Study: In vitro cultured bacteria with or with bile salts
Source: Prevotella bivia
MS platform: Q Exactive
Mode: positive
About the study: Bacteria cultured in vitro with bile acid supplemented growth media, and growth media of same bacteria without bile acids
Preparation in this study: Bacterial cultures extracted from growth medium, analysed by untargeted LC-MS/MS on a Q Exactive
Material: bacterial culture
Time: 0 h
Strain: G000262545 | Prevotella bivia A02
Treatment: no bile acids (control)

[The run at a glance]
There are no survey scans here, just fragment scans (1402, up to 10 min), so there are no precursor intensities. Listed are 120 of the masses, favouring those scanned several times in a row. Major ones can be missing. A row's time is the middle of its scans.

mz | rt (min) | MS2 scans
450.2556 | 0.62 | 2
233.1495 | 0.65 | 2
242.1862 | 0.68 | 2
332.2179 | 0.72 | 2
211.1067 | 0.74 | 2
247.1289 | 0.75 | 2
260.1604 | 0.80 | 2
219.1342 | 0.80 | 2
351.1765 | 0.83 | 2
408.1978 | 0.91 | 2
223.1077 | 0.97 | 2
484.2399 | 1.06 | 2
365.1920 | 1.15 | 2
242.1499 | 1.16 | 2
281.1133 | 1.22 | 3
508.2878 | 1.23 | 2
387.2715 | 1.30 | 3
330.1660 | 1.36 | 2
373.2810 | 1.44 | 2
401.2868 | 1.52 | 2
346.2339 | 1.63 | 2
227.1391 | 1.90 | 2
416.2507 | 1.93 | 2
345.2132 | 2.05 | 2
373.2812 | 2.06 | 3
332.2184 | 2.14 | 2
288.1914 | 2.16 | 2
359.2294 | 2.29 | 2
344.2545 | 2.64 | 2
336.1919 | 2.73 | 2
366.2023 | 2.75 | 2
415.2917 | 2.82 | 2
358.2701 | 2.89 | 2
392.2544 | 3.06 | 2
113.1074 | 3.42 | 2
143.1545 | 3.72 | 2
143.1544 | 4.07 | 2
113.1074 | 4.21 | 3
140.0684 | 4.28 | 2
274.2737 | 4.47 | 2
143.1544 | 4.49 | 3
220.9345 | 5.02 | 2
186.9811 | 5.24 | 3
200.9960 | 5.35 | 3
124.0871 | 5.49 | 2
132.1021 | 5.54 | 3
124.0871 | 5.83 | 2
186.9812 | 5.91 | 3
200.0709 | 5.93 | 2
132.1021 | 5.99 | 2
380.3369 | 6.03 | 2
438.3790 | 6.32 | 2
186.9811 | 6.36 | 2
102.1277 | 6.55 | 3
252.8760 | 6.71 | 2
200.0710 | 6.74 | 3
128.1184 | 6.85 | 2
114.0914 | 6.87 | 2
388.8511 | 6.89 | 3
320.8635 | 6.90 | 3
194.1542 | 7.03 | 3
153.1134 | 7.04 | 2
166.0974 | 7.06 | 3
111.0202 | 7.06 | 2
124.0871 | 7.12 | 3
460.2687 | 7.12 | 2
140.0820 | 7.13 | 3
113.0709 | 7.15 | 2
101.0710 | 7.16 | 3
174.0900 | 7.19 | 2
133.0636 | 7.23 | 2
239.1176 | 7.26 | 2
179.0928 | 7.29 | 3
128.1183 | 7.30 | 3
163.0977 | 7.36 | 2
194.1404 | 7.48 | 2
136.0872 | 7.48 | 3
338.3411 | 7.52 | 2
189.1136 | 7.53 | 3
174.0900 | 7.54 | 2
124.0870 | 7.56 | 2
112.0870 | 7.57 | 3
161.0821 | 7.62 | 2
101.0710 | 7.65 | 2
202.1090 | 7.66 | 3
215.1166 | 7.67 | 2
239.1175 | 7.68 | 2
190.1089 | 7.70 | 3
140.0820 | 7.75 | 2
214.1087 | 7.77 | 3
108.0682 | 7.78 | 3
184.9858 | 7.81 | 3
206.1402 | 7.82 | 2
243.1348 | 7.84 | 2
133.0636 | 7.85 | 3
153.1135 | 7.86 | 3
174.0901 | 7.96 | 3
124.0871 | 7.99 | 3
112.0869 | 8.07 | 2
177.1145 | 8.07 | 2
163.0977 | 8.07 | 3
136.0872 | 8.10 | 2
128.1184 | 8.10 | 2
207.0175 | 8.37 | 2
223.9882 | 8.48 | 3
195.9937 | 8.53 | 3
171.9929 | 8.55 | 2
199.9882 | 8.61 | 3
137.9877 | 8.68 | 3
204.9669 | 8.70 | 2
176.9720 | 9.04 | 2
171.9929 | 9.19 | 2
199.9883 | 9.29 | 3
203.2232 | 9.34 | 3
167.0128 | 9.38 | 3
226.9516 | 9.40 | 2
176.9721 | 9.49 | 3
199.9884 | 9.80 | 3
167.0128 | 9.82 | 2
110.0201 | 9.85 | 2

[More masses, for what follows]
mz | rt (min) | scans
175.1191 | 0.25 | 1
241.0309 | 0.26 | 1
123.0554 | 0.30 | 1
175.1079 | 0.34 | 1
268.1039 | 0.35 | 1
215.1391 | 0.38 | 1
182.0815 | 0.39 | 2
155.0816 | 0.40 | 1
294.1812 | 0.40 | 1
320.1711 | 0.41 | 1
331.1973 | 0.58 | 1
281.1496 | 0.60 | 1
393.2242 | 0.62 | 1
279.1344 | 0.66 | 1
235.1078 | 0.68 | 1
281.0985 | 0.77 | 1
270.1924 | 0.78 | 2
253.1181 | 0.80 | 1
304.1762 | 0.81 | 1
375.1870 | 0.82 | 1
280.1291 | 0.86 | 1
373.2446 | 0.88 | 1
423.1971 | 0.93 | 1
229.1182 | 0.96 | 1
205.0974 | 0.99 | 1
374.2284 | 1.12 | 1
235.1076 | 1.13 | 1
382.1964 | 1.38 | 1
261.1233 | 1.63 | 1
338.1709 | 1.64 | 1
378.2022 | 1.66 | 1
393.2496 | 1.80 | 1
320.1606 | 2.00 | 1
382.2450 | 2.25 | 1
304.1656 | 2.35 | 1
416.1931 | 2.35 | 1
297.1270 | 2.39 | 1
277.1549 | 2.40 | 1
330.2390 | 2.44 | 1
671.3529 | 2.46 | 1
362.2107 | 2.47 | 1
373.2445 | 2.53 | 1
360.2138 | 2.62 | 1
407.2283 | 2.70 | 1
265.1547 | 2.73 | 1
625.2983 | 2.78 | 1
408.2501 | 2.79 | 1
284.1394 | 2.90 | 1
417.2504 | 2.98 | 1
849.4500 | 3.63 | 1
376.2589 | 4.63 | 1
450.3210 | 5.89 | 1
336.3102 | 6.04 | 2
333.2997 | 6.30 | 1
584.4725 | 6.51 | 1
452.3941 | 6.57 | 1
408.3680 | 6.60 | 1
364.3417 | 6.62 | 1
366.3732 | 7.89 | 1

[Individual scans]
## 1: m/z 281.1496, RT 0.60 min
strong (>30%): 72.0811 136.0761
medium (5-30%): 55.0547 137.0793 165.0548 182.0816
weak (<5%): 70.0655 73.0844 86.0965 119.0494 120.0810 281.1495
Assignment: Putatively Val-Tyr (C14H20N2O4, [M+H]+): CC(C)C(N)C(=O)NC(Cc1ccc(O)cc1)C(=O)O

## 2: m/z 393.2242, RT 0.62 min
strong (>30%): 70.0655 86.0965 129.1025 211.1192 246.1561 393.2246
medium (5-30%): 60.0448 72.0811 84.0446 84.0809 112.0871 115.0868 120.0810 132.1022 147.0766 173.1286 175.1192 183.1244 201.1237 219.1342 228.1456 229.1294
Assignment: Tentatively Ala-Arg-Phe, CC(N)C(=O)NC(CCCN=C(N)N)C(=O)NC(Cc1ccccc1)C(=O)O or a related isomer (C18H28N6O4, [M+H]+). Class: Polypeptides.
Candidates for C18H28N6O4 [M+H]+, with the chance of each: Ala-Arg-Phe, CC(N)C(=O)NC(CCCN=C(N)N)C(=O)NC(Cc1ccccc1)C(=O)O 0.18; Phe-Ala-Arg, CC(NC(=O)C(N)Cc1ccccc1)C(=O)NC(CCCNC(=N)N)C(=O)O 0.12; none of these 0.70

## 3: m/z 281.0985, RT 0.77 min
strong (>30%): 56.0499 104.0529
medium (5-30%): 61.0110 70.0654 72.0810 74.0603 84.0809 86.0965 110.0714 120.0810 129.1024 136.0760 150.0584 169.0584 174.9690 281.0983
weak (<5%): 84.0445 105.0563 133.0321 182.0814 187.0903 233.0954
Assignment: Likely H-met-met-oh, CSCCC(N)C(=O)NC(CCSC)C(=O)O or a close isomer (C10H20N2O3S2, [M+H]+).

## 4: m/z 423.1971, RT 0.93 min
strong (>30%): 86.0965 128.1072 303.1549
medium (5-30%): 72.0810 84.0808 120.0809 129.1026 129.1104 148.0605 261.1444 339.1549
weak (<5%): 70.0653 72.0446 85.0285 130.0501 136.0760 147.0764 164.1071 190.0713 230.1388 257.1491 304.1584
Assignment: Mass differences fit C6H10O5 to 261.1444. Tentatively N-Fructosyl isoleucylglutamate, CCC(C)C(NCC1(O)OCC(O)C(O)C1O)C(=O)NC(CCC(=O)O)C(=O)O or a related isomer (C17H30N2O10, [M+H]+).
Candidates for C17H30N2O10 [M+H]+, with the chance of each: N-Fructosyl isoleucylglutamate, CCC(C)C(NCC1(O)OCC(O)C(O)C1O)C(=O)NC(CCC(=O)O)C(=O)O 0.17; none of these 0.83

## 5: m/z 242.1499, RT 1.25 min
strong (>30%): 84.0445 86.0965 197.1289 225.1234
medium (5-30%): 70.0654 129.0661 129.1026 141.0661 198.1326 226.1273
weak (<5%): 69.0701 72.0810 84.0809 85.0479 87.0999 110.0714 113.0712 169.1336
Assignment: Mass differences fit NH3 to 225.1234, CH3NO to 197.1289. Tentatively CC(C)CC1NC(=O)C(CCC(N)=O)NC1=O or a related isomer (C11H19N3O3, [M+H]+).

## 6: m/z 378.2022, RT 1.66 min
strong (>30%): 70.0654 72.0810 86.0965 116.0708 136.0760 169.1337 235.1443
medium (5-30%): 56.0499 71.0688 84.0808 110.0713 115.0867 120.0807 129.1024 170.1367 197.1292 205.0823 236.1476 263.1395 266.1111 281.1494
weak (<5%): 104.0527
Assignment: Tentatively Val-Tyr-Pro, CC(C)C(N)C(=O)NC(Cc1ccc(O)cc1)C(=O)N1CCCC1C(=O)O or a related isomer (C19H27N3O5, [M+H]+).
Candidates for C19H27N3O5 [M+H]+, with the chance of each: Val-Tyr-Pro, CC(C)C(N)C(=O)NC(Cc1ccc(O)cc1)C(=O)N1CCCC1C(=O)O 0.25; Tyr-Val-Pro, CC(C)C(NC(=O)C(N)Cc1ccc(O)cc1)C(=O)N1CCCC1C(=O)O 0.21; none of these 0.54

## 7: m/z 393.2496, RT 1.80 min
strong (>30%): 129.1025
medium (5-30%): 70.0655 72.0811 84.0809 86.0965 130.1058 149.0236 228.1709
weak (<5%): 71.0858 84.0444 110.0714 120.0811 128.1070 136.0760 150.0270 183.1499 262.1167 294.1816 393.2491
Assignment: Tentatively Val-Lys-Phe, CC(C)C(N)C(=O)NC(CCCCN)C(=O)NC(Cc1ccccc1)C(=O)O or a related isomer (C20H32N4O4, [M+H]+).

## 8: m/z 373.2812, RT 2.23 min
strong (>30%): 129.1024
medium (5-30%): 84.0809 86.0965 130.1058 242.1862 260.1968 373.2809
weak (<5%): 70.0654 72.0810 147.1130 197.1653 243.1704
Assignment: Tentatively Lys-Ile-Leu, CCC(C)C(NC(=O)C(N)CCCCN)C(=O)NC(CC(C)C)C(=O)O or a related isomer (C18H36N4O4, [M+H]+).

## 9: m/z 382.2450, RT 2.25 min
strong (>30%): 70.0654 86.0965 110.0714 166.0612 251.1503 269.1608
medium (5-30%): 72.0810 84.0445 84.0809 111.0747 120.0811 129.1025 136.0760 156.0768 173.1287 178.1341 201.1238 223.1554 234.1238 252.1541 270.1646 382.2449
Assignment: Tentatively CCC(C)C(NC(=O)C(Cc1cnc[nH]1)NC(=O)C(N)CC(C)C)C(=O)O or a related isomer (C18H31N5O4, [M+H]+). Class: Polypeptides.

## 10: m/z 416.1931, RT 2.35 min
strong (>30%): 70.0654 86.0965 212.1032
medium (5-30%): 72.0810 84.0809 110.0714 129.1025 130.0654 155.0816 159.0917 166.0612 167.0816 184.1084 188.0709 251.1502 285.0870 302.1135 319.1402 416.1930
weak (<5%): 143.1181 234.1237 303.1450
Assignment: Tentatively NC(=O)CC(NC(=O)C1CCCN1)C(=O)NC(Cc1c[nH]c2ccccc12)C(=O)O or a related isomer (C20H25N5O5, [M+H]+).

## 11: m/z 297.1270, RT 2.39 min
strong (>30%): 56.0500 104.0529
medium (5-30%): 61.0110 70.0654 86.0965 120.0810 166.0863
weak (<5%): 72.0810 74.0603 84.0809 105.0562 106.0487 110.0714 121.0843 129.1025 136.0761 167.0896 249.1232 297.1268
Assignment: C14H20N2O3S, seen as [M+H]+. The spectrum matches H-Met-Phe-OH, CSCCC(N)C(=O)NC(Cc1ccccc1)C(=O)O (MSI level 2).

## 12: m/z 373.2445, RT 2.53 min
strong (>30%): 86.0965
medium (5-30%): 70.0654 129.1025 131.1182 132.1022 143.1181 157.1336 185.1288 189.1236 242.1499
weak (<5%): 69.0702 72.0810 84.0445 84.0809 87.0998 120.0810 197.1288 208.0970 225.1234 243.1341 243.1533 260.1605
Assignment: Tentatively Gln-Leu-Ile, CCC(C)C(NC(=O)C(CC(C)C)NC(=O)C(N)CCC(N)=O)C(=O)O or a related isomer (C17H32N4O5, [M+H]+).

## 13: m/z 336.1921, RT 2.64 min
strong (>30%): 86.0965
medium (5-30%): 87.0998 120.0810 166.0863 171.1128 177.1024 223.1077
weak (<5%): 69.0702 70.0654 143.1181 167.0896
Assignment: Tentatively Ile-Gly-Phe, CCC(C)C(N)C(=O)NCC(=O)NC(Cc1ccccc1)C(=O)O or a related isomer (C17H25N3O4, [M+H]+).

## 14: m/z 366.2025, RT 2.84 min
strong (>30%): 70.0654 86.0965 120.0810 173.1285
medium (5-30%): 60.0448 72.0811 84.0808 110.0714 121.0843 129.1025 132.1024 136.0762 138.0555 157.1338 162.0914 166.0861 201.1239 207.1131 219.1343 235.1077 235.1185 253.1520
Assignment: Tentatively Leu-Ser-Phe, CC(C)CC(N)C(=O)NC(CO)C(=O)NC(Cc1ccccc1)C(=O)O or a related isomer (C18H27N3O5, [M+H]+).

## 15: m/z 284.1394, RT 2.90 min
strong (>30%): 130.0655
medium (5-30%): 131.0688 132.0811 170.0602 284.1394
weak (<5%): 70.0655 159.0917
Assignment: [M+H]+, C16H17N3O2, O=C1NC(Cc2c[nH]c3ccccc23)C(=O)N2CCCC12, cyclo(L-Trp-L-Pro) [level 2]

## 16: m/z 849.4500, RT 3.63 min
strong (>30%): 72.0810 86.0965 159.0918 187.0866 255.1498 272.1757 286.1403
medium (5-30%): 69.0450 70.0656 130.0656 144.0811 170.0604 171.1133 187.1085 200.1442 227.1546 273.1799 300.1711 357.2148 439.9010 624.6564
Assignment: Tentatively CCC(C)C(NC(=O)C(N)Cc1c[nH]c2ccccc12)C(=O)NC(CC(C)C)C(=O)NCC(=O)NC(CC(=O)O)C(=O)NC(C(=O)NC(Cc1ccccc1)C(=O)O)C(C)C or a related isomer (C43H60N8O10, [M+H]+).

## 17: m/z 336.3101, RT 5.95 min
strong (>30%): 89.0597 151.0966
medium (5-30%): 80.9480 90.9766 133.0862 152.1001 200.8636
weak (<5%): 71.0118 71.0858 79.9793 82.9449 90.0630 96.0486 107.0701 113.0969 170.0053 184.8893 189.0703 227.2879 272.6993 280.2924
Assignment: Likely Triethylene Glycol Monododecyl Ether, CCCCCCCCCCCCOCCOCCOCCO or a close isomer (C18H38O4, [M+NH4]+). Class: Organooxygen compounds.

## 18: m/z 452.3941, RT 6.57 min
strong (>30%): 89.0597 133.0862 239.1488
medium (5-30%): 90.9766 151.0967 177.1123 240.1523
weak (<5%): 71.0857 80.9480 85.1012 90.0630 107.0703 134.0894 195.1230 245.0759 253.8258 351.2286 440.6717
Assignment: Likely CCCCCCCCCCCCCCOCCOCCOCCOCCOCCO or a close isomer (C24H50O6, [M+NH4]+). Class: Organooxygen compounds.

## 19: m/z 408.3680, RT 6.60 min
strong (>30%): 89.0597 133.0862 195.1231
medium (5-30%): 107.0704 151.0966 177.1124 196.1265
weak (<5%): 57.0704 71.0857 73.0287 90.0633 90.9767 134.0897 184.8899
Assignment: Tentatively 2-[2-[2-(2-tetradecoxyethoxy)ethoxy]ethoxy]ethanol, CCCCCCCCCCCCCCOCCOCCOCCOCCO or a related isomer (C22H46O5, [M+NH4]+).

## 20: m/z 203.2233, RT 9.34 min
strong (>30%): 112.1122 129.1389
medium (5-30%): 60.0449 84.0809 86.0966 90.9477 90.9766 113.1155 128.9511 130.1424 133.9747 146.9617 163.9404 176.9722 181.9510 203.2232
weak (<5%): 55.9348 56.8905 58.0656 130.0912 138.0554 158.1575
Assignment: Likely Spermine, NCCCNCCCCNCCCN (C10H26N4, [M+H]+). Much of the strong signal is not assigned to this ion.

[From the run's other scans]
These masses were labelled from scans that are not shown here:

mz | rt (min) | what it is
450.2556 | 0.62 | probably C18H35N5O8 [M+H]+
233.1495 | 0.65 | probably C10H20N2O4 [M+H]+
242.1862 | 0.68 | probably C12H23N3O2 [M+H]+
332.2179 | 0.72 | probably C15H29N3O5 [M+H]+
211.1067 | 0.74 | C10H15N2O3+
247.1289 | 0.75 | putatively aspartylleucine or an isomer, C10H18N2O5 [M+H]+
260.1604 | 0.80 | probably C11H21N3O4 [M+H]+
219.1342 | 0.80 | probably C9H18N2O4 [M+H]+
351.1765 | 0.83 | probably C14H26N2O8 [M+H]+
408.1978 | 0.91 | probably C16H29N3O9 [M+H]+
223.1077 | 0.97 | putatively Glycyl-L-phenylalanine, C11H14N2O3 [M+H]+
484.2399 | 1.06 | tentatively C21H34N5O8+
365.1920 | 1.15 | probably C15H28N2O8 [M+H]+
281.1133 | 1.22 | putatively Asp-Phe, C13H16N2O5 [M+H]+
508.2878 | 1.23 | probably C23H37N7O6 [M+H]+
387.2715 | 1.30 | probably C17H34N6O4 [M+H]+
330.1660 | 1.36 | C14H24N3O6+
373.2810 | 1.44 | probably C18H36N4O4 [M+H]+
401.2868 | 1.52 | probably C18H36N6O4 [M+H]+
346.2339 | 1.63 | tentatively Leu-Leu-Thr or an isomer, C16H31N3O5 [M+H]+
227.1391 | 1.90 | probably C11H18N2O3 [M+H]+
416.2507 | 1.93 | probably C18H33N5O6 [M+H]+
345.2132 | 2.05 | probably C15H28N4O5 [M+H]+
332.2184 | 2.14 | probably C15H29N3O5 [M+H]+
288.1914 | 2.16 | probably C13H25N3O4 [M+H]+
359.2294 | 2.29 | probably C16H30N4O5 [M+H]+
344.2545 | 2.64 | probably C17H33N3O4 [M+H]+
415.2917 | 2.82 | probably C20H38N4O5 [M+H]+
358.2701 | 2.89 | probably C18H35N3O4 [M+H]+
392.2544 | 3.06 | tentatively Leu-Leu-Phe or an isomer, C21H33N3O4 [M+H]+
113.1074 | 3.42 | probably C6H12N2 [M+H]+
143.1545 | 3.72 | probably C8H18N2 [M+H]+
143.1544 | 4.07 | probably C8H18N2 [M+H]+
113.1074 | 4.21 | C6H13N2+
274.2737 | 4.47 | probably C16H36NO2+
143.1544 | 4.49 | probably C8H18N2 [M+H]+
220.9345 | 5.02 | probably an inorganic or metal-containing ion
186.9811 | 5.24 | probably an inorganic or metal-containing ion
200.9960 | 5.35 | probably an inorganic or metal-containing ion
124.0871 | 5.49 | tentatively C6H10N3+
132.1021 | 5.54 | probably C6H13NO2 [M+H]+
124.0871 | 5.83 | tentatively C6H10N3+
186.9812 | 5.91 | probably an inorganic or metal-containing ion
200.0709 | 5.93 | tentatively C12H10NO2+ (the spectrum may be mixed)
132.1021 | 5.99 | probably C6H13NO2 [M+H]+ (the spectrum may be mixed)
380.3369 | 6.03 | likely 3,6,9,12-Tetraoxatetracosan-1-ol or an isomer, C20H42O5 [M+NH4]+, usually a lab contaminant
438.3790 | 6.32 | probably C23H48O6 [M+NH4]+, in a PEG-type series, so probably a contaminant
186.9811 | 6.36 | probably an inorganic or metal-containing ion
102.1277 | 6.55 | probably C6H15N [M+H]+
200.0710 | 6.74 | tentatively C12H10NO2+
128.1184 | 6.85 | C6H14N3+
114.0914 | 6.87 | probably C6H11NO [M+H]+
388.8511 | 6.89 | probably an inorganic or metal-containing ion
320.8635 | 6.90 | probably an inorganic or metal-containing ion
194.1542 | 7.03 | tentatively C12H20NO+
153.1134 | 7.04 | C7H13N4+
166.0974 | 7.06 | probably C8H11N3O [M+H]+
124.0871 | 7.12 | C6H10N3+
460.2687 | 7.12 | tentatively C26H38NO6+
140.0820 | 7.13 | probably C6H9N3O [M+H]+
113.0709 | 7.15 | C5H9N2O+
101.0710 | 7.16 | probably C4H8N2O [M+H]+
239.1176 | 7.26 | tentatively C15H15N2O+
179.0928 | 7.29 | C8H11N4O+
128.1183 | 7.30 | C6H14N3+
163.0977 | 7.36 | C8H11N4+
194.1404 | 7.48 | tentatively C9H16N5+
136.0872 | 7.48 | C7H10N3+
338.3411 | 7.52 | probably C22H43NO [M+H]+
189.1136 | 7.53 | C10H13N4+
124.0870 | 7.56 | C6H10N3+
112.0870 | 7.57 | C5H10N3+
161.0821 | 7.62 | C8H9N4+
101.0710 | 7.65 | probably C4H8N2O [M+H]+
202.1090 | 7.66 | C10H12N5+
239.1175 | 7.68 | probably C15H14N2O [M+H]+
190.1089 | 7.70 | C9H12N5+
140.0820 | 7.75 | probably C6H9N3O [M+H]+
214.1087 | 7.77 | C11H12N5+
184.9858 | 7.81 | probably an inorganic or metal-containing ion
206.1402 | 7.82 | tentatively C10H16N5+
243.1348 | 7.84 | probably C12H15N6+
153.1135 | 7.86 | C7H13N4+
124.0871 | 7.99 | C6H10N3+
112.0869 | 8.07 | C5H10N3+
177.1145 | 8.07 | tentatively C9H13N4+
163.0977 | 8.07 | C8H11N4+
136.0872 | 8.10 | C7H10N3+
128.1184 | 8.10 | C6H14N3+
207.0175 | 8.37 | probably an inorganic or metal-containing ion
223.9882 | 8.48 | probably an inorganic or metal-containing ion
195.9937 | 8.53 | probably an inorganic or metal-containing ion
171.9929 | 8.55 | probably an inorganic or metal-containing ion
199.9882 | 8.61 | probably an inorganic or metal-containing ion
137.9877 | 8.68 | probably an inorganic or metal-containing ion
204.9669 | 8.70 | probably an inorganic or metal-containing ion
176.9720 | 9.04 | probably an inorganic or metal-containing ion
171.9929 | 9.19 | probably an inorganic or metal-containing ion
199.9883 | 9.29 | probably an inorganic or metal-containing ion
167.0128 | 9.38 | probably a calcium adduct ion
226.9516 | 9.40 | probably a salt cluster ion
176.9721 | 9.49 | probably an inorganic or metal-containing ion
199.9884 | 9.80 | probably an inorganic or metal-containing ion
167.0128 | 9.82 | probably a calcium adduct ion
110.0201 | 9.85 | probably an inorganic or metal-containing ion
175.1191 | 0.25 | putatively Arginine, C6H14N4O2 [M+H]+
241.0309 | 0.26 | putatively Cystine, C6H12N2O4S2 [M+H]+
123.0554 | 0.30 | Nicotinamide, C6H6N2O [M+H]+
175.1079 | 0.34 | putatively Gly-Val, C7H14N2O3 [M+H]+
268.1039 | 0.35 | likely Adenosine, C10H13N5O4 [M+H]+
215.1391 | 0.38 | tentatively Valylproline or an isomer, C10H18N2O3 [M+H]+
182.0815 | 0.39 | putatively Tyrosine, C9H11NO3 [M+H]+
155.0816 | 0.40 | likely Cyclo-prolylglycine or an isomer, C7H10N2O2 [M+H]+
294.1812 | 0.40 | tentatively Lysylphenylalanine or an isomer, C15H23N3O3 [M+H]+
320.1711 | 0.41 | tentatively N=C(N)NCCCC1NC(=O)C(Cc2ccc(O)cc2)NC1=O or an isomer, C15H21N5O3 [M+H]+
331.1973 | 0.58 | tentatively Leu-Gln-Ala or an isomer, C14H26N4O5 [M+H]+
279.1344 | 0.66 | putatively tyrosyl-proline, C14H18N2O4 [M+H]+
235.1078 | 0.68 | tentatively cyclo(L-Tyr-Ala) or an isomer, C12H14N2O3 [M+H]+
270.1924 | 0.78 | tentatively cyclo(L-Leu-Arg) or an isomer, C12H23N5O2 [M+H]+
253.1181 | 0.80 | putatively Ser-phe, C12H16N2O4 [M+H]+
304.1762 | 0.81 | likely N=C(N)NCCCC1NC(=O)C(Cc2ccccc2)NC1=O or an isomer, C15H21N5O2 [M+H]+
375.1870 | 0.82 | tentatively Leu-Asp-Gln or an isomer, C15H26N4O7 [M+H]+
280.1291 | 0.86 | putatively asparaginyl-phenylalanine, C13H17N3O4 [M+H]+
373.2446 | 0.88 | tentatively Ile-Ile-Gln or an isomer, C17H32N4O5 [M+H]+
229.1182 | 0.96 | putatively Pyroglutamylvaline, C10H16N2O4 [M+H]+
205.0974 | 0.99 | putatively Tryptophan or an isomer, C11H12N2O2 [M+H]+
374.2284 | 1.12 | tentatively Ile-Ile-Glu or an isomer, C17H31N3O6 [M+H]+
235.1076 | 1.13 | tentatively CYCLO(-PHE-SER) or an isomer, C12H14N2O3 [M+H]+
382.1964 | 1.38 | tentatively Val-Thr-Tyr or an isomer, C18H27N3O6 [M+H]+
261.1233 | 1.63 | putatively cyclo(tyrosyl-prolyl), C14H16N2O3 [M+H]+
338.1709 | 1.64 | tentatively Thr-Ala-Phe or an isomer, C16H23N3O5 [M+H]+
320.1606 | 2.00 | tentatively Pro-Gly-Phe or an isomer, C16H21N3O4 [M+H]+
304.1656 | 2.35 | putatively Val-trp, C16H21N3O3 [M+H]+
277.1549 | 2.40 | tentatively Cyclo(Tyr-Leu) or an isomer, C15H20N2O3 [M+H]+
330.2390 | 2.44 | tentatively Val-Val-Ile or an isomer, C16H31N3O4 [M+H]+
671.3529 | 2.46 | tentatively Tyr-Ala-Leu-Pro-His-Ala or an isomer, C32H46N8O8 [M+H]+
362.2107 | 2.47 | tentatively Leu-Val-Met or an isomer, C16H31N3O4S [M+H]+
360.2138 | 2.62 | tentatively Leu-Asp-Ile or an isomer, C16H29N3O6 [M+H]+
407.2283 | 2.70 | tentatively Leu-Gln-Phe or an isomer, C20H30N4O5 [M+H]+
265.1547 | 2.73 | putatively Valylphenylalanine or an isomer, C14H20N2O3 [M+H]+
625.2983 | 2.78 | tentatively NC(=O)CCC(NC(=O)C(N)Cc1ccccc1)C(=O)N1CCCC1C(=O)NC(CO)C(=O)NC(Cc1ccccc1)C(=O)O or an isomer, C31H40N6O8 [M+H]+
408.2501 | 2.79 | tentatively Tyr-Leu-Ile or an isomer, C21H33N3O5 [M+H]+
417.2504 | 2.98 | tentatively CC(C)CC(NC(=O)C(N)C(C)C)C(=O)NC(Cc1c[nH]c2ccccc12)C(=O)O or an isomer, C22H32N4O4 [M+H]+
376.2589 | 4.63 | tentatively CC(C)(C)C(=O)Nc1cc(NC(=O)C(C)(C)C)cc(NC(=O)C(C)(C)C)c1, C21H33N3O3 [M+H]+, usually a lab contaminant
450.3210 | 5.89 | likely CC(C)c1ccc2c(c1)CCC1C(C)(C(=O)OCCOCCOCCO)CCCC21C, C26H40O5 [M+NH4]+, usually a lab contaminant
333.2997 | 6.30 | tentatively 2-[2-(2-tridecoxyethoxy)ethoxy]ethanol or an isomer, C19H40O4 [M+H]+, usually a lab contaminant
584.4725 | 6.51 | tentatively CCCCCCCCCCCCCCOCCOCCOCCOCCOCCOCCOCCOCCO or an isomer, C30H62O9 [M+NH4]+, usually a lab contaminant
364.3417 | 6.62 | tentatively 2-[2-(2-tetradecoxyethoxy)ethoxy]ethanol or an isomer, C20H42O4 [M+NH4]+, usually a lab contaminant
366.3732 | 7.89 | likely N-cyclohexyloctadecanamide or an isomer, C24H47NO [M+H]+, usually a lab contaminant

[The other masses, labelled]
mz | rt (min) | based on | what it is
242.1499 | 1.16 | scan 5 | tentatively CC(C)CC1NC(=O)C(CCC(N)=O)NC1=O or an isomer, C11H19N3O3 [M+H]+
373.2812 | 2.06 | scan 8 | tentatively Lys-Ile-Leu or an isomer, C18H36N4O4 [M+H]+
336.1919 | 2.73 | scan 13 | tentatively Ile-Gly-Phe or an isomer, C17H25N3O4 [M+H]+
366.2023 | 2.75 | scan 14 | tentatively Leu-Ser-Phe or an isomer, C18H27N3O5 [M+H]+
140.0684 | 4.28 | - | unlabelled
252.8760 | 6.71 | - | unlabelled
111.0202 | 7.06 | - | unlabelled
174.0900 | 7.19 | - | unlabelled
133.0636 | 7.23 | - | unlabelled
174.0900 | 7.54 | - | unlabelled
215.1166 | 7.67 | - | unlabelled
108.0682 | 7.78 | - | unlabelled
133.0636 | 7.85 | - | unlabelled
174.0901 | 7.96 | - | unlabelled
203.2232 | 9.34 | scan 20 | likely Spermine, C10H26N4 [M+H]+ (the spectrum may be mixed)
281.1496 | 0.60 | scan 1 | putatively Val-Tyr, C14H20N2O4 [M+H]+
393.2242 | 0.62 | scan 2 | tentatively Ala-Arg-Phe or an isomer, C18H28N6O4 [M+H]+
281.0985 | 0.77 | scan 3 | likely H-met-met-oh or an isomer, C10H20N2O3S2 [M+H]+
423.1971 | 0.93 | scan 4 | tentatively N-Fructosyl isoleucylglutamate or an isomer, C17H30N2O10 [M+H]+
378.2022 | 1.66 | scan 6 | tentatively Val-Tyr-Pro or an isomer, C19H27N3O5 [M+H]+
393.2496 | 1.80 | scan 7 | tentatively Val-Lys-Phe or an isomer, C20H32N4O4 [M+H]+
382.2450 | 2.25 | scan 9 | tentatively CCC(C)C(NC(=O)C(Cc1cnc[nH]1)NC(=O)C(N)CC(C)C)C(=O)O or an isomer, C18H31N5O4 [M+H]+
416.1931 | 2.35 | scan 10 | tentatively NC(=O)CC(NC(=O)C1CCCN1)C(=O)NC(Cc1c[nH]c2ccccc12)C(=O)O or an isomer, C20H25N5O5 [M+H]+
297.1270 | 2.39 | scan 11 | putatively H-Met-Phe-OH, C14H20N2O3S [M+H]+
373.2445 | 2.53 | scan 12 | tentatively Gln-Leu-Ile or an isomer, C17H32N4O5 [M+H]+
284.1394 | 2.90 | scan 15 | putatively cyclo(L-Trp-L-Pro), C16H17N3O2 [M+H]+
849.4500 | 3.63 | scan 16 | tentatively CCC(C)C(NC(=O)C(N)Cc1c[nH]c2ccccc12)C(=O)NC(CC(C)C)C(=O)NCC(=O)NC(CC(=O)O)C(=O)NC(C(=O)NC(Cc1ccccc1)C(=O)O)C(C)C or an isomer, C43H60N8O10 [M+H]+
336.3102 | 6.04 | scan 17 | likely Triethylene Glycol Monododecyl Ether or an isomer, C18H38O4 [M+NH4]+, usually a lab contaminant
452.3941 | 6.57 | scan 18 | likely CCCCCCCCCCCCCCOCCOCCOCCOCCOCCO or an isomer, C24H50O6 [M+NH4]+, usually a lab contaminant
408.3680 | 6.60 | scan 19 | tentatively 2-[2-[2-(2-tetradecoxyethoxy)ethoxy]ethoxy]ethanol or an isomer, C22H46O5 [M+NH4]+, usually a lab contaminant

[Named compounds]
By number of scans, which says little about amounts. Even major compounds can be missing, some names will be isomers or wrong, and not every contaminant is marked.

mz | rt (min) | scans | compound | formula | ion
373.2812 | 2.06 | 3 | tentatively Lys-Ile-Leu or an isomer | C18H36N4O4 | [M+H]+
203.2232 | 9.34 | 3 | likely Spermine (the spectrum may be mixed) | C10H26N4 | [M+H]+
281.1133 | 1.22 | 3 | putatively Asp-Phe | C13H16N2O5 | [M+H]+
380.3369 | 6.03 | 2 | likely 3,6,9,12-Tetraoxatetracosan-1-ol or an isomer, usually a lab contaminant | C20H42O5 | [M+NH4]+
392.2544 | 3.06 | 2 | tentatively Leu-Leu-Phe or an isomer | C21H33N3O4 | [M+H]+
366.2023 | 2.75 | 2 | tentatively Leu-Ser-Phe or an isomer | C18H27N3O5 | [M+H]+
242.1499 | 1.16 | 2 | tentatively CC(C)CC1NC(=O)C(CCC(N)=O)NC1=O or an isomer | C11H19N3O3 | [M+H]+
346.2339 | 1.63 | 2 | tentatively Leu-Leu-Thr or an isomer | C16H31N3O5 | [M+H]+
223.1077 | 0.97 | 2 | putatively Glycyl-L-phenylalanine | C11H14N2O3 | [M+H]+
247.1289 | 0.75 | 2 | putatively aspartylleucine or an isomer | C10H18N2O5 | [M+H]+
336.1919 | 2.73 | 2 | tentatively Ile-Gly-Phe or an isomer | C17H25N3O4 | [M+H]+
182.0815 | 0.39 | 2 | putatively Tyrosine | C9H11NO3 | [M+H]+
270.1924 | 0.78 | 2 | tentatively cyclo(L-Leu-Arg) or an isomer | C12H23N5O2 | [M+H]+
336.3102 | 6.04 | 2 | likely Triethylene Glycol Monododecyl Ether or an isomer, usually a lab contaminant | C18H38O4 | [M+NH4]+
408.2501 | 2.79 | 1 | tentatively Tyr-Leu-Ile or an isomer | C21H33N3O5 | [M+H]+
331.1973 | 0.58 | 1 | tentatively Leu-Gln-Ala or an isomer | C14H26N4O5 | [M+H]+
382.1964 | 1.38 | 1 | tentatively Val-Thr-Tyr or an isomer | C18H27N3O6 | [M+H]+
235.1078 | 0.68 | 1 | tentatively cyclo(L-Tyr-Ala) or an isomer | C12H14N2O3 | [M+H]+
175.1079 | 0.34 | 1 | putatively Gly-Val | C7H14N2O3 | [M+H]+
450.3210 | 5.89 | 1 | likely CC(C)c1ccc2c(c1)CCC1C(C)(C(=O)OCCOCCOCCO)CCCC21C, usually a lab contaminant | C26H40O5 | [M+NH4]+
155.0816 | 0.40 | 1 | likely Cyclo-prolylglycine or an isomer | C7H10N2O2 | [M+H]+
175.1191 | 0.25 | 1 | putatively Arginine | C6H14N4O2 | [M+H]+
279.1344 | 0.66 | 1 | putatively tyrosyl-proline | C14H18N2O4 | [M+H]+
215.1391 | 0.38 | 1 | tentatively Valylproline or an isomer | C10H18N2O3 | [M+H]+
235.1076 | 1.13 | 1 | tentatively CYCLO(-PHE-SER) or an isomer | C12H14N2O3 | [M+H]+
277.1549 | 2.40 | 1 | tentatively Cyclo(Tyr-Leu) or an isomer | C15H20N2O3 | [M+H]+
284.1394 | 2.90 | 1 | putatively cyclo(L-Trp-L-Pro) | C16H17N3O2 | [M+H]+
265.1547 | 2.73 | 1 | putatively Valylphenylalanine or an isomer | C14H20N2O3 | [M+H]+
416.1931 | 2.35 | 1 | tentatively NC(=O)CC(NC(=O)C1CCCN1)C(=O)NC(Cc1c[nH]c2ccccc12)C(=O)O or an isomer | C20H25N5O5 | [M+H]+
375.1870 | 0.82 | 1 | tentatively Leu-Asp-Gln or an isomer | C15H26N4O7 | [M+H]+
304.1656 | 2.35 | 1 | putatively Val-trp | C16H21N3O3 | [M+H]+
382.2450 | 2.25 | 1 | tentatively CCC(C)C(NC(=O)C(Cc1cnc[nH]1)NC(=O)C(N)CC(C)C)C(=O)O or an isomer | C18H31N5O4 | [M+H]+
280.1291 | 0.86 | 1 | putatively asparaginyl-phenylalanine | C13H17N3O4 | [M+H]+
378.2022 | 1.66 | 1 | tentatively Val-Tyr-Pro or an isomer | C19H27N3O5 | [M+H]+
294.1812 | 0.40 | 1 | tentatively Lysylphenylalanine or an isomer | C15H23N3O3 | [M+H]+
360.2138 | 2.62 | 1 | tentatively Leu-Asp-Ile or an isomer | C16H29N3O6 | [M+H]+
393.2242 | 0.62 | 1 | tentatively Ala-Arg-Phe or an isomer | C18H28N6O4 | [M+H]+
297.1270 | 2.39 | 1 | putatively H-Met-Phe-OH | C14H20N2O3S | [M+H]+
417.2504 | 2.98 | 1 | tentatively CC(C)CC(NC(=O)C(N)C(C)C)C(=O)NC(Cc1c[nH]c2ccccc12)C(=O)O or an isomer | C22H32N4O4 | [M+H]+
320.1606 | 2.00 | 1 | tentatively Pro-Gly-Phe or an isomer | C16H21N3O4 | [M+H]+
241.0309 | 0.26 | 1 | putatively Cystine | C6H12N2O4S2 | [M+H]+
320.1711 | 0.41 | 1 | tentatively N=C(N)NCCCC1NC(=O)C(Cc2ccc(O)cc2)NC1=O or an isomer | C15H21N5O3 | [M+H]+
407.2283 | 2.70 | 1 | tentatively Leu-Gln-Phe or an isomer | C20H30N4O5 | [M+H]+
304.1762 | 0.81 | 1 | likely N=C(N)NCCCC1NC(=O)C(Cc2ccccc2)NC1=O or an isomer | C15H21N5O2 | [M+H]+
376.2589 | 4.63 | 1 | tentatively CC(C)(C)C(=O)Nc1cc(NC(=O)C(C)(C)C)cc(NC(=O)C(C)(C)C)c1, usually a lab contaminant | C21H33N3O3 | [M+H]+
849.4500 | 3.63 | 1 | tentatively CCC(C)C(NC(=O)C(N)Cc1c[nH]c2ccccc12)C(=O)NC(CC(C)C)C(=O)NCC(=O)NC(CC(=O)O)C(=O)NC(C(=O)NC(Cc1ccccc1)C(=O)O)C(C)C or an isomer | C43H60N8O10 | [M+H]+
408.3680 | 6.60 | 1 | tentatively 2-[2-[2-(2-tetradecoxyethoxy)ethoxy]ethoxy]ethanol or an isomer, usually a lab contaminant | C22H46O5 | [M+NH4]+
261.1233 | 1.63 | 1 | putatively cyclo(tyrosyl-prolyl) | C14H16N2O3 | [M+H]+
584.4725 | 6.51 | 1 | tentatively CCCCCCCCCCCCCCOCCOCCOCCOCCOCCOCCOCCOCCO or an isomer, usually a lab contaminant | C30H62O9 | [M+NH4]+
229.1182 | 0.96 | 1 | putatively Pyroglutamylvaline | C10H16N2O4 | [M+H]+
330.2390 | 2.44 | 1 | tentatively Val-Val-Ile or an isomer | C16H31N3O4 | [M+H]+
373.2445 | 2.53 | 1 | tentatively Gln-Leu-Ile or an isomer | C17H32N4O5 | [M+H]+
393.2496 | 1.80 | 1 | tentatively Val-Lys-Phe or an isomer | C20H32N4O4 | [M+H]+
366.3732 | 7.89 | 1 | likely N-cyclohexyloctadecanamide or an isomer, usually a lab contaminant | C24H47NO | [M+H]+
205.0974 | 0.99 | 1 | putatively Tryptophan or an isomer | C11H12N2O2 | [M+H]+
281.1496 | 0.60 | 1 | putatively Val-Tyr | C14H20N2O4 | [M+H]+
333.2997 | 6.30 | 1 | tentatively 2-[2-(2-tridecoxyethoxy)ethoxy]ethanol or an isomer, usually a lab contaminant | C19H40O4 | [M+H]+
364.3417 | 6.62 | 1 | tentatively 2-[2-(2-tetradecoxyethoxy)ethoxy]ethanol or an isomer, usually a lab contaminant | C20H42O4 | [M+NH4]+
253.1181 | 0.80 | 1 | putatively Ser-phe | C12H16N2O4 | [M+H]+
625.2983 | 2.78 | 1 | tentatively NC(=O)CCC(NC(=O)C(N)Cc1ccccc1)C(=O)N1CCCC1C(=O)NC(CO)C(=O)NC(Cc1ccccc1)C(=O)O or an isomer | C31H40N6O8 | [M+H]+
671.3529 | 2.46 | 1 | tentatively Tyr-Ala-Leu-Pro-His-Ala or an isomer | C32H46N8O8 | [M+H]+
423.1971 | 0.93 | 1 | tentatively N-Fructosyl isoleucylglutamate or an isomer | C17H30N2O10 | [M+H]+
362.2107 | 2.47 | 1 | tentatively Leu-Val-Met or an isomer | C16H31N3O4S | [M+H]+
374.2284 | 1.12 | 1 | tentatively Ile-Ile-Glu or an isomer | C17H31N3O6 | [M+H]+
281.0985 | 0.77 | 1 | likely H-met-met-oh or an isomer | C10H20N2O3S2 | [M+H]+
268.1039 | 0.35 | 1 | likely Adenosine | C10H13N5O4 | [M+H]+
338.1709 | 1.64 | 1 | tentatively Thr-Ala-Phe or an isomer | C16H23N3O5 | [M+H]+
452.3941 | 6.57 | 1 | likely CCCCCCCCCCCCCCOCCOCCOCCOCCOCCO or an isomer, usually a lab contaminant | C24H50O6 | [M+NH4]+
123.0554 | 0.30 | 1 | Nicotinamide | C6H6N2O | [M+H]+
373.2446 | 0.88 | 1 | tentatively Ile-Ile-Gln or an isomer | C17H32N4O5 | [M+H]+